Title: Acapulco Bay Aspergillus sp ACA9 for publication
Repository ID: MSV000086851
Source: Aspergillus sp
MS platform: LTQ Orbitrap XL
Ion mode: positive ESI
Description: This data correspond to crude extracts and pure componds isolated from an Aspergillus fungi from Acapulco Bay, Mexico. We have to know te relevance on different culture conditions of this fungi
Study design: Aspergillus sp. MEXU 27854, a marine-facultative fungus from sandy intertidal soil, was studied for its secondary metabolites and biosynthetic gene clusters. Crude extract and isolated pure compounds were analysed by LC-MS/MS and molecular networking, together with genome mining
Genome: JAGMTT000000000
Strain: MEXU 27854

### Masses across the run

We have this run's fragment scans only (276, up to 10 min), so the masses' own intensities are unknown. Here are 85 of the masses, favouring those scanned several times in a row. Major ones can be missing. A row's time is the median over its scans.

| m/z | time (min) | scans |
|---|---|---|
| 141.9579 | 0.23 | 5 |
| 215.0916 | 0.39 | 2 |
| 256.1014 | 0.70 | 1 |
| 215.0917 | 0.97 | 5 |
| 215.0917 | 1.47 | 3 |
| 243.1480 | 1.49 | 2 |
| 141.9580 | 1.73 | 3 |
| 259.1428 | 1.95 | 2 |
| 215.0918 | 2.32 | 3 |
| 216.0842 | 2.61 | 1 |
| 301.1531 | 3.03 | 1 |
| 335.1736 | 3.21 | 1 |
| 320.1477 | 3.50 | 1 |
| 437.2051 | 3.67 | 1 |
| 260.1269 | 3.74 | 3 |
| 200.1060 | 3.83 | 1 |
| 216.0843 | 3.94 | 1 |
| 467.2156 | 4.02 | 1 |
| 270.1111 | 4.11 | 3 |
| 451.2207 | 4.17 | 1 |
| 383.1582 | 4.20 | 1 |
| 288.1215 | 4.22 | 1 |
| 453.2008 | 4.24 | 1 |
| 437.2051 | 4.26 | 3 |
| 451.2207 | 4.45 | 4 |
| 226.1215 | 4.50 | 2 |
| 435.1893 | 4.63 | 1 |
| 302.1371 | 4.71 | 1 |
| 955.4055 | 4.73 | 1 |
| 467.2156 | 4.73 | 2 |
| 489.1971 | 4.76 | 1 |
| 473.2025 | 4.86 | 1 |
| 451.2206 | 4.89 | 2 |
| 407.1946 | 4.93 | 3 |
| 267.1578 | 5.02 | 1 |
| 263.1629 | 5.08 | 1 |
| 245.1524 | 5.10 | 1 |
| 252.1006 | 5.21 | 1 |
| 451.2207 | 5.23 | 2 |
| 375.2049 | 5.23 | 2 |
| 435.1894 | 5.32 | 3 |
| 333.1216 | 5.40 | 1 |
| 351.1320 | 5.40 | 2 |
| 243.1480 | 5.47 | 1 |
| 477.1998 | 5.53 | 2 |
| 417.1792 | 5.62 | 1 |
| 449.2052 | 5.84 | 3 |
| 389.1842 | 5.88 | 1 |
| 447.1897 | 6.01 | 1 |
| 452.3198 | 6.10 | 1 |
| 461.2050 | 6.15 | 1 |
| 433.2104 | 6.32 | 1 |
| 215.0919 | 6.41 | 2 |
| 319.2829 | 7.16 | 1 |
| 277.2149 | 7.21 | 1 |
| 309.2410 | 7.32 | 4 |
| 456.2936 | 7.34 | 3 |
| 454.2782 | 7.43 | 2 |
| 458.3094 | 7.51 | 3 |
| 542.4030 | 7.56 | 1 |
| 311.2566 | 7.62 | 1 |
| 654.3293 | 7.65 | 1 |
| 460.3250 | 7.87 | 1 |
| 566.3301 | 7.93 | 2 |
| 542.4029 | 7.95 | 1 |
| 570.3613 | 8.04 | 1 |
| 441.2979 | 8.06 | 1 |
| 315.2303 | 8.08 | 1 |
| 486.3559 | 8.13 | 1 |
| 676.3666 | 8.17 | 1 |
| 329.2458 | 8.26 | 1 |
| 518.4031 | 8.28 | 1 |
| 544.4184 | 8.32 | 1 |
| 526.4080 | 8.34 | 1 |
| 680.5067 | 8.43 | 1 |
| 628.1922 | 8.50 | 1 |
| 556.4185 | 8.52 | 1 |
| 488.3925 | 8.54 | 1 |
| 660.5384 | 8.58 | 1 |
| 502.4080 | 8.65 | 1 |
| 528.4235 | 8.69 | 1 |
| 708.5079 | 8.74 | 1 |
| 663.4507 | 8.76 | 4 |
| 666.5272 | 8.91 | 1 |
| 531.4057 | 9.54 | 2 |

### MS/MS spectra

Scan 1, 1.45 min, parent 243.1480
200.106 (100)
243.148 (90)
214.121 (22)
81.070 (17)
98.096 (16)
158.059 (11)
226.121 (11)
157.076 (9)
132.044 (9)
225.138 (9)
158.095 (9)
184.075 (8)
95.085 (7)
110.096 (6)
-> C15H19N2O+; most likely C15H18N2O as [M+H]+. No structure assigned.
Peak formulas, by exact mass:
  81.070 = C6H9+ loss of C9H10N2O
  95.085 = C7H11+ loss of C8H8N2O
  98.096 = C6H12N+ loss of C9H7NO
  110.096 = C7H12N+ loss of C8H7NO
  132.044 = C8H6NO+ loss of C7H13N
  157.076 = C10H9N2+ loss of C5H10O
  158.059 = C10H8NO+ loss of C5H11N
  158.095 = C11H12N+ loss of C4H7NO
  184.075 = C12H10NO+ loss of C3H9N
  200.106 = C13H14NO+ loss of C2H5N
  214.121 = C14H16NO+ loss of CH3N
  225.138 = C15H17N2+ loss of H2O
  226.121 = C15H16NO+ loss of NH3
  243.148 = C15H19N2O+ (precursor)

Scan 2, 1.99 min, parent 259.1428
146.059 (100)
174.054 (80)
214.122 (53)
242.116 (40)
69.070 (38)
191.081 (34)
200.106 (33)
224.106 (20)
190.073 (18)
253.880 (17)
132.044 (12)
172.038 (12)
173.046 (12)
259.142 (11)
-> C15H19N2O2+; most likely C15H18N2O2 as [M+H]+. No structure assigned. Class: Indoles and derivatives.
Chance of each structure for C15H18N2O2 [M+H]+:
  2-[3-(2-methylbut-3-en-2-yl)-2-oxo-1H-indol-3-yl]acetamide, C=CC(C)(C)C1(CC(N)=O)C(=O)Nc2ccccc21 (0.18)
  CC(C)=CCC1(CC(N)=O)C(=O)Nc2ccccc21 (in silico) (0.04)
  other (0.78)
Peak formulas, by exact mass:
  69.070 = C5H9+ loss of C10H10N2O2
  132.044 = C8H6NO+ loss of C7H13NO
  146.059 = C9H8NO+ loss of C6H11NO
  172.038 = C10H6NO2+ loss of C5H13N
  173.046 = C10H7NO2+•
  174.054 = C10H8NO2+ loss of C5H11N
  190.073 = C10H10N2O2+•
  191.081 = C10H11N2O2+ loss of C5H8
  200.106 = C13H14NO+ loss of C2H5NO
  214.122 = C14H16NO+ loss of CH3NO
  224.106 = C15H14NO+ loss of H2O + NH3
  242.116 = C15H16NO2+ loss of NH3
  259.142 = C15H19N2O2+ (precursor)

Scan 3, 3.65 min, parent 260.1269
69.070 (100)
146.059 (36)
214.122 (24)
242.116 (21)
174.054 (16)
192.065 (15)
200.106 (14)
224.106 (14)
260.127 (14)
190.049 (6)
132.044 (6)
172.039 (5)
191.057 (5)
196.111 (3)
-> C15H18NO3+; most likely C15H17NO3 as [M+H]+. No structure assigned. Class: Indoles and derivatives.
Chance of each structure for C15H17NO3 [M+H]+:
  CC(C)=CCC1(CC(=O)O)C(=O)Nc2ccccc21 (in silico) (0.08)
  C=CC(C)(C)C1(CC(=O)O)C(=O)Nc2ccccc21 (in silico) (0.03)
  other (0.89)
Peak formulas, by exact mass:
  69.070 = C5H9+ loss of C10H9NO3
  132.044 = C8H6NO+ loss of C7H12O2
  146.059 = C9H8NO+ loss of C6H10O2
  172.039 = C10H6NO2+ loss of C5H12O
  174.054 = C10H8NO2+ loss of C5H10O
  190.049 = C10H8NO3+ loss of C5H10
  192.065 = C10H10NO3+ loss of C5H8
  200.106 = C13H14NO+ loss of C2H4O2
  214.122 = C14H16NO+ loss of CH2O2
  224.106 = C15H14NO+ loss of 2 H2O
  242.116 = C15H16NO2+ loss of H2O
  260.127 = C15H18NO3+ (precursor)

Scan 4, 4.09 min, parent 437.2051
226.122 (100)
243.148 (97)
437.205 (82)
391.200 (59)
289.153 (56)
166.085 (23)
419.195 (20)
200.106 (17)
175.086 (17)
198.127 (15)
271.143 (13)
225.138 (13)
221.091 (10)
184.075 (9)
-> Tentatively 9-deoxy-seco-PF1233 B carboxylic acid, C=CC(C)(C)C1(CC(NC(=O)C(O)Cc2ccccc2)C(=O)O)C(=O)Nc2ccccc21 or a related isomer (C25H28N2O5, [M+H]+). Class: Carboxylic acids and derivatives.
Chance of each structure for C25H28N2O5 [M+H]+:
  9-deoxy-seco-PF1233 B carboxylic acid, C=CC(C)(C)C1(CC(NC(=O)C(O)Cc2ccccc2)C(=O)O)C(=O)Nc2ccccc21 (0.37)
  other (0.63)
Peak formulas, by exact mass:
  166.085 = C9H12NO2+
  175.086 = C10H11N2O+
  184.075 = C12H10NO+
  198.127 = C14H16N+
  200.106 = C13H14NO+
  221.091 = C11H13N2O3+
  225.138 = C15H17N2+
  226.122 = C15H16NO+
  243.148 = C15H19N2O+ loss of C10H10O4
  271.143 = C16H19N2O2+ loss of C9H10O3
  289.153 = C16H21N2O3+ loss of C9H8O2
  391.200 = C24H27N2O3+ loss of CH2O2
  419.195 = C25H27N2O4+ loss of H2O
  437.205 = C25H29N2O5+ (precursor)

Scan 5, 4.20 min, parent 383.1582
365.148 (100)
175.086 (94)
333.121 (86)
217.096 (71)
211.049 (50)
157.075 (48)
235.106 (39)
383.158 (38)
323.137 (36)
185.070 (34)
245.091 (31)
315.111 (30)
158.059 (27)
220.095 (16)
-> C21H23N2O5+; most likely C21H22N2O5 as [M+H]+. No structure assigned.
Peak formulas, by exact mass:
  157.075 = C10H9N2+
  158.059 = C10H8NO+
  175.086 = C10H11N2O+
  185.070 = C11H9N2O+ loss of C10H14O4
  211.049 = C12H7N2O2+ loss of C9H16O3
  217.096 = C12H13N2O2+ loss of C9H10O3
  220.095 = C12H14NO3+ loss of C9H9NO2
  235.106 = C12H15N2O3+ loss of C9H8O2
  245.091 = C13H13N2O3+ loss of C8H10O2
  315.111 = C20H15N2O2+
  323.137 = C19H19N2O3+ loss of C2H4O2
  333.121 = C20H17N2O3+
  365.148 = C21H21N2O4+ loss of H2O
  383.158 = C21H23N2O5+ (precursor)

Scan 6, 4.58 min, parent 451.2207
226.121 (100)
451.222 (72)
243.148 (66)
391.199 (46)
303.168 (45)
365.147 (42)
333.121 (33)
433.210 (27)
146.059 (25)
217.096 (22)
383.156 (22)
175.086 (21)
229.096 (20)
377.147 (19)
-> C26H31N2O5+; most likely C26H30N2O5 as [M+H]+. No structure assigned. Class: Carboxylic acids and derivatives.
Peak formulas, by exact mass:
  146.059 = C9H8NO+
  175.086 = C10H11N2O+
  217.096 = C12H13N2O2+
  226.121 = C15H16NO+
  229.096 = C13H13N2O2+
  243.148 = C15H19N2O+
  303.168 = C17H23N2O3+ loss of C9H8O2
  333.121 = C20H17N2O3+ loss of C6H14O2
  365.147 = C21H21N2O4+ loss of C5H10O
  377.147 = C22H21N2O4+ loss of C4H10O
  391.199 = C24H27N2O3+ loss of C2H4O2
  433.210 = C26H29N2O4+ loss of H2O
  451.222 = C26H31N2O5+ (precursor)

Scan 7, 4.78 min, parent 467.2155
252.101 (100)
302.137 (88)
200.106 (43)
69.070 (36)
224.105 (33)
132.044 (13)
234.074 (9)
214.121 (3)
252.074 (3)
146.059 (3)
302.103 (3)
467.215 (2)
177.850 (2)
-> C26H31N2O6+; most likely C26H30N2O6 as [M+H]+. No structure assigned.
Peak formulas, by exact mass:
  69.070 = C5H9+
  132.044 = C8H6NO+
  200.106 = C13H14NO+
  224.105 = C15H14NO+
  252.101 = C16H14NO2+
  302.137 = C17H20NO4+ loss of C9H11NO2
  467.215 = C26H31N2O6+ (precursor)

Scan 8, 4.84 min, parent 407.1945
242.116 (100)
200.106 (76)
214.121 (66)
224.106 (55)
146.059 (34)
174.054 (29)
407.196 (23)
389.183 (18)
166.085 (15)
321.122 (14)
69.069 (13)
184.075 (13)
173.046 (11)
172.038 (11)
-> C24H27N2O4+; most likely C24H26N2O4 as [M+H]+. No structure assigned.
Peak formulas, by exact mass:
  69.069 = C5H9+
  146.059 = C9H8NO+
  166.085 = C9H12NO2+
  172.038 = C10H6NO2+
  173.046 = C10H7NO2+•
  174.054 = C10H8NO2+
  184.075 = C12H10NO+
  200.106 = C13H14NO+
  214.121 = C14H16NO+ loss of C10H11NO3
  224.106 = C15H14NO+ loss of C9H13NO3
  242.116 = C15H16NO2+ loss of C9H11NO2
  321.122 = C19H17N2O3+ loss of C5H10O
  389.183 = C24H25N2O3+ loss of H2O
  407.196 = C24H27N2O4+ (precursor)

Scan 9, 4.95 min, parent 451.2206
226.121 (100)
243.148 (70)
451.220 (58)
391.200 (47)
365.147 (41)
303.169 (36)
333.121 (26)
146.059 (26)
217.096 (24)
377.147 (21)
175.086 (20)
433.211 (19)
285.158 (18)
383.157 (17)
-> C26H31N2O5+; most likely C26H30N2O5 as [M+H]+. No structure assigned. Class: Carboxylic acids and derivatives.
Peak formulas, by exact mass:
  146.059 = C9H8NO+
  175.086 = C10H11N2O+
  217.096 = C12H13N2O2+
  226.121 = C15H16NO+
  243.148 = C15H19N2O+
  285.158 = C17H21N2O2+ loss of C9H10O3
  303.169 = C17H23N2O3+ loss of C9H8O2
  365.147 = C21H21N2O4+ loss of C5H10O
  377.147 = C22H21N2O4+ loss of C4H10O
  383.157 = C21H23N2O5+ loss of C5H8
  391.200 = C24H27N2O3+ loss of C2H4O2
  433.211 = C26H29N2O4+ loss of H2O
  451.220 = C26H31N2O5+ (precursor)

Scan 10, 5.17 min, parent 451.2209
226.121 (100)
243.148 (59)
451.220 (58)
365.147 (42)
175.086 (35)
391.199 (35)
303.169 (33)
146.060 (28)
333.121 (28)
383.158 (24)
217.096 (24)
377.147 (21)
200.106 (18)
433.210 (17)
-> C26H31N2O5+; most likely C26H30N2O5 as [M+H]+. No structure assigned.
Peak formulas, by exact mass:
  146.060 = C9H8NO+
  175.086 = C10H11N2O+
  200.106 = C13H14NO+
  217.096 = C12H13N2O2+
  226.121 = C15H16NO+
  243.148 = C15H19N2O+
  303.169 = C17H23N2O3+ loss of C9H8O2
  333.121 = C20H17N2O3+ loss of C6H14O2
  365.147 = C21H21N2O4+ loss of C5H10O
  377.147 = C22H21N2O4+ loss of C4H10O
  383.158 = C21H23N2O5+ loss of C5H8
  391.199 = C24H27N2O3+ loss of C2H4O2
  433.210 = C26H29N2O4+ loss of H2O
  451.220 = C26H31N2O5+ (precursor)

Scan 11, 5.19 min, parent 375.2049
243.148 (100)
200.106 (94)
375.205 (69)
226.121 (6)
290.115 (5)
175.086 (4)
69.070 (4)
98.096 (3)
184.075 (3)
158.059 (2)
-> C24H27N2O2+; most likely C24H26N2O2 as [M+H]+. No structure assigned.
Peak formulas, by exact mass:
  200.106 = C13H14NO+ loss of C11H13NO
  226.121 = C15H16NO+ loss of C9H11NO
  243.148 = C15H19N2O+ loss of C9H8O
  375.205 = C24H27N2O2+ (precursor)

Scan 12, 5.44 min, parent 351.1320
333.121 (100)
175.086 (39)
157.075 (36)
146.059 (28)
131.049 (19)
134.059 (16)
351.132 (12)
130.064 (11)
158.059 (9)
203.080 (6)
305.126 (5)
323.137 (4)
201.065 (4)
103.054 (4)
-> C20H19N2O4+; most likely C20H18N2O4 as [M+H]+. No structure assigned.
Chance of each structure for C20H18N2O4 [M+H]+:
  O=C1OC(Cc2ccccc2)C(=O)N2C1CC1(O)c3ccccc3NC21 (in silico) (0.08)
  O=C1OC(Cc2ccccc2)C(=O)NC1CC12OC1Nc1ccccc12 (in silico) (0.04)
  other (0.88)
Peak formulas, by exact mass:
  130.064 = C9H8N+
  131.049 = C9H7O+
  134.059 = C8H8NO+
  146.059 = C9H8NO+
  157.075 = C10H9N2+ loss of C10H10O4
  158.059 = C10H8NO+ loss of C10H11NO3
  175.086 = C10H11N2O+ loss of C10H8O3
  203.080 = C11H11N2O2+ loss of C9H8O2
  305.126 = C19H17N2O2+ loss of CH2O2
  323.137 = C19H19N2O3+ loss of CO
  333.121 = C20H17N2O3+ loss of H2O
  351.132 = C20H19N2O4+ (precursor)

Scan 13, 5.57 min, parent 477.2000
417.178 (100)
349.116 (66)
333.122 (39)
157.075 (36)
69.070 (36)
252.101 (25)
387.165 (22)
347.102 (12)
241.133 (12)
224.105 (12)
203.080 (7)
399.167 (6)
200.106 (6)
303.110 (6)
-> C27H29N2O6+; most likely C27H28N2O6 as [M+H]+. No structure assigned.
Peak formulas, by exact mass:
  69.070 = C5H9+
  157.075 = C10H9N2+
  200.106 = C13H14NO+
  203.080 = C11H11N2O2+
  224.105 = C15H14NO+
  241.133 = C15H17N2O+
  252.101 = C16H14NO2+
  333.122 = C20H17N2O3+ loss of C7H12O3
  347.102 = C20H15N2O4+ loss of C7H14O2
  349.116 = C20H17N2O4+ loss of C7H12O2
  387.165 = C21H25NO6+•
  399.167 = C25H23N2O3+ loss of C2H6O3
  417.178 = C25H25N2O4+ loss of C2H4O2

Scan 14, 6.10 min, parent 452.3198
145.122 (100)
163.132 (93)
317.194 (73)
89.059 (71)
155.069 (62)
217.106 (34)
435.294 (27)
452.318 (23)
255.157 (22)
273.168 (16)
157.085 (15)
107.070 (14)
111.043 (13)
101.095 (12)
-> Tentatively Bis[2-(2-butoxyethoxy)ethyl] hexandioate, CCCCOCCOCCOC(=O)CCCCC(=O)OCCOCCOCCCC (C22H42O8, [M+NH4]+).
Chance of each structure for C22H42O8 [M+NH4]+:
  Bis[2-(2-butoxyethoxy)ethyl] hexandioate, CCCCOCCOCCOC(=O)CCCCC(=O)OCCOCCOCCCC (0.70)
  bis[2-(2-butoxyethoxy)ethyl] 2-propylpropanedioate, CCCCOCCOCCOC(=O)C(CCC)C(=O)OCCOCCOCCCC (0.03)
  other (0.27)
Peak formulas, by exact mass:
  89.059 = C4H9O2+
  101.095 = C6H13O+
  107.070 = C4H11O3+
  111.043 = C6H7O2+
  145.122 = C8H17O2+
  155.069 = C8H11O3+
  157.085 = C8H13O3+
  163.132 = C8H19O3+
  217.106 = C10H17O5+
  435.294 = C22H43O8+ loss of NH3
  452.318 = C22H46NO8+ (precursor)

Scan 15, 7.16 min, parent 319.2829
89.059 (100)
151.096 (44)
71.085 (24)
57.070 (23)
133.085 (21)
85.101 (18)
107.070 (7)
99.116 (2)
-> [M+H]+, C18H38O4, CCCCCCCCCCCCOCCOCCOCCO, Triethylene Glycol Monododecyl Ether [level 2] Chain isomers are possible.
Peak formulas, by exact mass:
  57.070 = C4H9+
  71.085 = C5H11+
  85.101 = C6H13+
  99.116 = C7H15+
  107.070 = C4H11O3+
  151.096 = C6H15O4+ loss of C12H24

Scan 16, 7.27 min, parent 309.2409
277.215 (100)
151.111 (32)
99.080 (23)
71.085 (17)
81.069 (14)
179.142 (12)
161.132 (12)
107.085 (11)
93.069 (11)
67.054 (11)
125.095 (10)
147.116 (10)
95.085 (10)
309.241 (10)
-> Likely the lipid FA 18:3;O methyl ester (C19H32O3, [M+H]+).
Peak formulas, by exact mass:
  67.054 = C5H7+
  71.085 = C5H11+
  81.069 = C6H9+
  93.069 = C7H9+
  95.085 = C7H11+
  99.080 = C6H11O+
  107.085 = C8H11+
  125.095 = C8H13O+ loss of C11H20O2
  147.116 = C11H15+ loss of C8H18O3
  151.111 = C10H15O+ loss of C9H18O2
  161.132 = C12H17+ loss of C7H16O3
  179.142 = C12H19O+ loss of C7H14O2
  277.215 = C18H29O2+ loss of CH4O
  309.241 = C19H33O3+ (precursor)

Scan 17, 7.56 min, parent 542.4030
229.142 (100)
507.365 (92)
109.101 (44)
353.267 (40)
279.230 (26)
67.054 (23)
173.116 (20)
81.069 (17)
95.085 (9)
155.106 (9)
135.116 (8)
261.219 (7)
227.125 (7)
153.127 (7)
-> C30H56NO7+; most likely C30H52O7 as [M+NH4]+. No structure assigned.
Peak formulas, by exact mass:
  67.054 = C5H7+
  81.069 = C6H9+
  95.085 = C7H11+
  109.101 = C8H13+
  135.116 = C10H15+
  153.127 = C10H17O+
  155.106 = C9H15O2+
  173.116 = C9H17O3+
  229.142 = C12H21O4+
  261.219 = C18H29O+
  279.230 = C18H31O2+
  353.267 = C21H37O4+ loss of C9H19NO3
  507.365 = C30H51O6+ loss of H2O + NH3

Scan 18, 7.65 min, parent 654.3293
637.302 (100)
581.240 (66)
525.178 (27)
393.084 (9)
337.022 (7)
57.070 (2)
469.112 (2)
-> Tentatively CC(C)(C)c1ccc(OP2(=O)OCC3(CO2)COP(=O)(Oc2ccc(C(C)(C)C)cc2C(C)(C)C)OC3)c(C(C)(C)C)c1 (C33H50O8P2, [M+NH4]+).
Chance of each structure for C33H50O8P2 [M+NH4]+:
  CC(C)(C)c1ccc(OP2(=O)OCC3(CO2)COP(=O)(Oc2ccc(C(C)(C)C)cc2C(C)(C)C)OC3)c(C(C)(C)C)c1 (0.63)
  other (0.37)
Peak formulas, by exact mass:
  337.022 = C11H15O8P2+
  393.084 = C15H23O8P2+
  525.178 = C25H35O8P2+ loss of C8H19N
  581.240 = C29H43O8P2+ loss of C4H11N
  637.302 = C33H51O8P2+ loss of NH3

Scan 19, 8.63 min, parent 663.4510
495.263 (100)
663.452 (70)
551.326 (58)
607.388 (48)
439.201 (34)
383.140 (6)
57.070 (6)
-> [M+H]+, C42H63O4P, CC(C)(C)c1ccc(OP(=O)(Oc2ccc(C(C)(C)C)cc2C(C)(C)C)Oc2ccc(C(C)(C)C)cc2C(C)(C)C)c(C(C)(C)C)c1, Tris(2,4-di-tert-butylphenyl)phosphate [level 2].
Peak formulas, by exact mass:
  439.201 = C26H32O4P+
  495.263 = C30H40O4P+ loss of C12H24
  551.326 = C34H48O4P+ loss of C8H16
  607.388 = C38H56O4P+ loss of C4H8
  663.452 = C42H64O4P+ (precursor)

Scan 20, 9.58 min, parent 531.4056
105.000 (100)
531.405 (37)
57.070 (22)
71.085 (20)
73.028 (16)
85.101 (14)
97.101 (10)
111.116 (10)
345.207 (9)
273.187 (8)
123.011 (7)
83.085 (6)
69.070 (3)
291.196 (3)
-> C30H58O5S, [M+H]+: C(CCCOC(=O)CCSCCC(=O)OCCCCCCCCCCCC)CCC(O)CCCCC or an isomer (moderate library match). The spectrum does not place double bonds or branches.
Peak formulas, by exact mass:
  71.085 = C5H11+
  73.028 = C3H5O2+
  83.085 = C6H11+
  85.101 = C6H13+
  97.101 = C7H13+
  105.000 = C3H5O2S+
  111.116 = C8H15+
  123.011 = C3H7O3S+
  273.187 = C15H29O2S+
  345.207 = C18H33O4S+ loss of C12H26O
  531.405 = C30H59O5S+ (precursor)

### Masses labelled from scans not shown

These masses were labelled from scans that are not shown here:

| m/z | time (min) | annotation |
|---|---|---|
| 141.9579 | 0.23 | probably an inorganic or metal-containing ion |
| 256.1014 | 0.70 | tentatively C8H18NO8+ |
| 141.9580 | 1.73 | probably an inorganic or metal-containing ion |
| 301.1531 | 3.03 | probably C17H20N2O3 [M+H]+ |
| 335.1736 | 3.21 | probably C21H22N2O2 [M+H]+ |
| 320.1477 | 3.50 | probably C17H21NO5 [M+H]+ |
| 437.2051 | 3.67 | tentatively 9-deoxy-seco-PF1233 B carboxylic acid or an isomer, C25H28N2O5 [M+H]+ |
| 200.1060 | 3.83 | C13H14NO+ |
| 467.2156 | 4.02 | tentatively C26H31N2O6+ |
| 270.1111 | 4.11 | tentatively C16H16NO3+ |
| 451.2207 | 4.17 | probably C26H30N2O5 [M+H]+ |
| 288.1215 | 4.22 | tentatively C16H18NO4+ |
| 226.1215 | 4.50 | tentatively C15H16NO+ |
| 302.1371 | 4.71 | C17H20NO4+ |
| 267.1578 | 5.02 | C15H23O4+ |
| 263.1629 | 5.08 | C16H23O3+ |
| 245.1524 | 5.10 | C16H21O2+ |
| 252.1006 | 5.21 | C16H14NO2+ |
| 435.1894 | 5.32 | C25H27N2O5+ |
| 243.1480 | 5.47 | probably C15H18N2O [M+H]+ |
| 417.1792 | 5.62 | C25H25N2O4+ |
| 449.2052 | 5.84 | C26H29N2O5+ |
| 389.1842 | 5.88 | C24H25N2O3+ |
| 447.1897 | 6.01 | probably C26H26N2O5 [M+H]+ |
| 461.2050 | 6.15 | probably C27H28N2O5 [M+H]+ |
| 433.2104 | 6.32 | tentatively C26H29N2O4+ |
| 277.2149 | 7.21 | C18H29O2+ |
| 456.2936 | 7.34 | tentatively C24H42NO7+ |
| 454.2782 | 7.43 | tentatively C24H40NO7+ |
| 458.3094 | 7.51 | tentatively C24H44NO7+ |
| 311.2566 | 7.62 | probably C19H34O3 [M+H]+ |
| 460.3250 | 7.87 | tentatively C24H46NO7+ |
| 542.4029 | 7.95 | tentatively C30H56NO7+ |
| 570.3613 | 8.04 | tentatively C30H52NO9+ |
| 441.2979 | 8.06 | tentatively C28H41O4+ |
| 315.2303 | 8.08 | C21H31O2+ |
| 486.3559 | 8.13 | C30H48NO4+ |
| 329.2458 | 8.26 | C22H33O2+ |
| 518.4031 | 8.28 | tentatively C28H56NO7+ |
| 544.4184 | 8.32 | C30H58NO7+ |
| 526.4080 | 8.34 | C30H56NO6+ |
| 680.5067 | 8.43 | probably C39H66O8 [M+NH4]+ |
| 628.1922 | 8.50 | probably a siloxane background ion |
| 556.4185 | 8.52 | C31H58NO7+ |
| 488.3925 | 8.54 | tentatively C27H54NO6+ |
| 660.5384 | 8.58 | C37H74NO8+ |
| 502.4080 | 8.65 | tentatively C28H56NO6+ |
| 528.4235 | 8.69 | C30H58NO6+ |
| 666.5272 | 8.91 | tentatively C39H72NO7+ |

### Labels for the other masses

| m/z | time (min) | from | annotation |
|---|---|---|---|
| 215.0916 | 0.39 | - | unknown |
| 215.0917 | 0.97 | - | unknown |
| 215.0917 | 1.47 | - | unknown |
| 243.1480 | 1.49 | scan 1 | probably C15H18N2O [M+H]+ |
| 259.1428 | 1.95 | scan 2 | probably C15H18N2O2 [M+H]+ |
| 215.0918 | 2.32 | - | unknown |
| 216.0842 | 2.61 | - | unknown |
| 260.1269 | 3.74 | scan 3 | probably C15H17NO3 [M+H]+ |
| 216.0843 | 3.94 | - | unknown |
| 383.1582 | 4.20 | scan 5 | probably C21H22N2O5 [M+H]+ |
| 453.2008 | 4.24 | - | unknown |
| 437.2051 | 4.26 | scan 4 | tentatively 9-deoxy-seco-PF1233 B carboxylic acid or an isomer, C25H28N2O5 [M+H]+ |
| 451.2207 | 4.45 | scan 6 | probably C26H30N2O5 [M+H]+ |
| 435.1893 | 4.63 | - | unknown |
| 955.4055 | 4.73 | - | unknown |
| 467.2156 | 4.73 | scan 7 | probably C26H30N2O6 [M+H]+ |
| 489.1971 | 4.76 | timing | probably [M+Na]+ of the molecule that gives 467.2156 (C26H30N2O6) |
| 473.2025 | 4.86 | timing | probably [M+Na]+ of the molecule that gives 451.2206 (C26H30N2O5) |
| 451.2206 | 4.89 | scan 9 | probably C26H30N2O5 [M+H]+ |
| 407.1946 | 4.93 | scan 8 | probably C24H26N2O4 [M+H]+ |
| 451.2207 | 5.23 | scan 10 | probably C26H30N2O5 [M+H]+ |
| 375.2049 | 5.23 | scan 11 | probably C24H26N2O2 [M+H]+ |
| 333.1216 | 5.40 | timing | probably [M+H-H2O]+ of the molecule that gives 351.1320 (C20H18N2O4) |
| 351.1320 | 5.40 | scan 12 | probably C20H18N2O4 [M+H]+ |
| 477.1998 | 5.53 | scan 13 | probably C27H28N2O6 [M+H]+ |
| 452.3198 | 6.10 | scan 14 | tentatively Bis[2-(2-butoxyethoxy)ethyl] hexandioate, C22H42O8 [M+NH4]+, usually a lab contaminant |
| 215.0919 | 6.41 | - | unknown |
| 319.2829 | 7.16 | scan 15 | putatively Triethylene Glycol Monododecyl Ether or an isomer, C18H38O4 [M+H]+, usually a lab contaminant |
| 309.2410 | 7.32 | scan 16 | likely FA 18:3;O methyl ester, C19H32O3 [M+H]+ |
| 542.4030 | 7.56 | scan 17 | probably C30H52O7 [M+NH4]+ |
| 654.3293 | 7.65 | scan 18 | tentatively CC(C)(C)c1ccc(OP2(=O)OCC3(CO2)COP(=O)(Oc2ccc(C(C)(C)C)cc2C(C)(C)C)OC3)c(C(C)(C)C)c1, C33H50O8P2 [M+NH4]+, usually a lab contaminant |
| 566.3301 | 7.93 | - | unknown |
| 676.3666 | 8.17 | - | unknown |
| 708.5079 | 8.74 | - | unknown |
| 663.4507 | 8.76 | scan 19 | putatively Tris(2,4-di-tert-butylphenyl)phosphate, C42H63O4P [M+H]+, usually a lab contaminant |
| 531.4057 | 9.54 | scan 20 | tentatively CCCCCCCCCCCCOC(=O)CCSCCC(=O)OCCCCCCC(O)CCCCC or an isomer, C30H58O5S [M+H]+, usually a lab contaminant |

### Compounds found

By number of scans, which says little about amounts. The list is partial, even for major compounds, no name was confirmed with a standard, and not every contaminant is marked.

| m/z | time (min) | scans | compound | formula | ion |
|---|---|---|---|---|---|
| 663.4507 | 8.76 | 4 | putatively Tris(2,4-di-tert-butylphenyl)phosphate, usually a lab contaminant | C42H63O4P | [M+H]+ |
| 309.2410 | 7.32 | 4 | likely FA 18:3;O methyl ester | C19H32O3 | [M+H]+ |
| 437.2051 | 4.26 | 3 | tentatively 9-deoxy-seco-PF1233 B carboxylic acid or an isomer | C25H28N2O5 | [M+H]+ |
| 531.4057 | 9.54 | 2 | tentatively CCCCCCCCCCCCOC(=O)CCSCCC(=O)OCCCCCCC(O)CCCCC or an isomer, usually a lab contaminant | C30H58O5S | [M+H]+ |
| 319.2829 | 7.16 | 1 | putatively Triethylene Glycol Monododecyl Ether or an isomer, usually a lab contaminant | C18H38O4 | [M+H]+ |
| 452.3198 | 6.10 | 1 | tentatively Bis[2-(2-butoxyethoxy)ethyl] hexandioate, usually a lab contaminant | C22H42O8 | [M+NH4]+ |
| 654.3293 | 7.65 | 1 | tentatively CC(C)(C)c1ccc(OP2(=O)OCC3(CO2)COP(=O)(Oc2ccc(C(C)(C)C)cc2C(C)(C)C)OC3)c(C(C)(C)C)c1, usually a lab contaminant | C33H50O8P2 | [M+NH4]+ |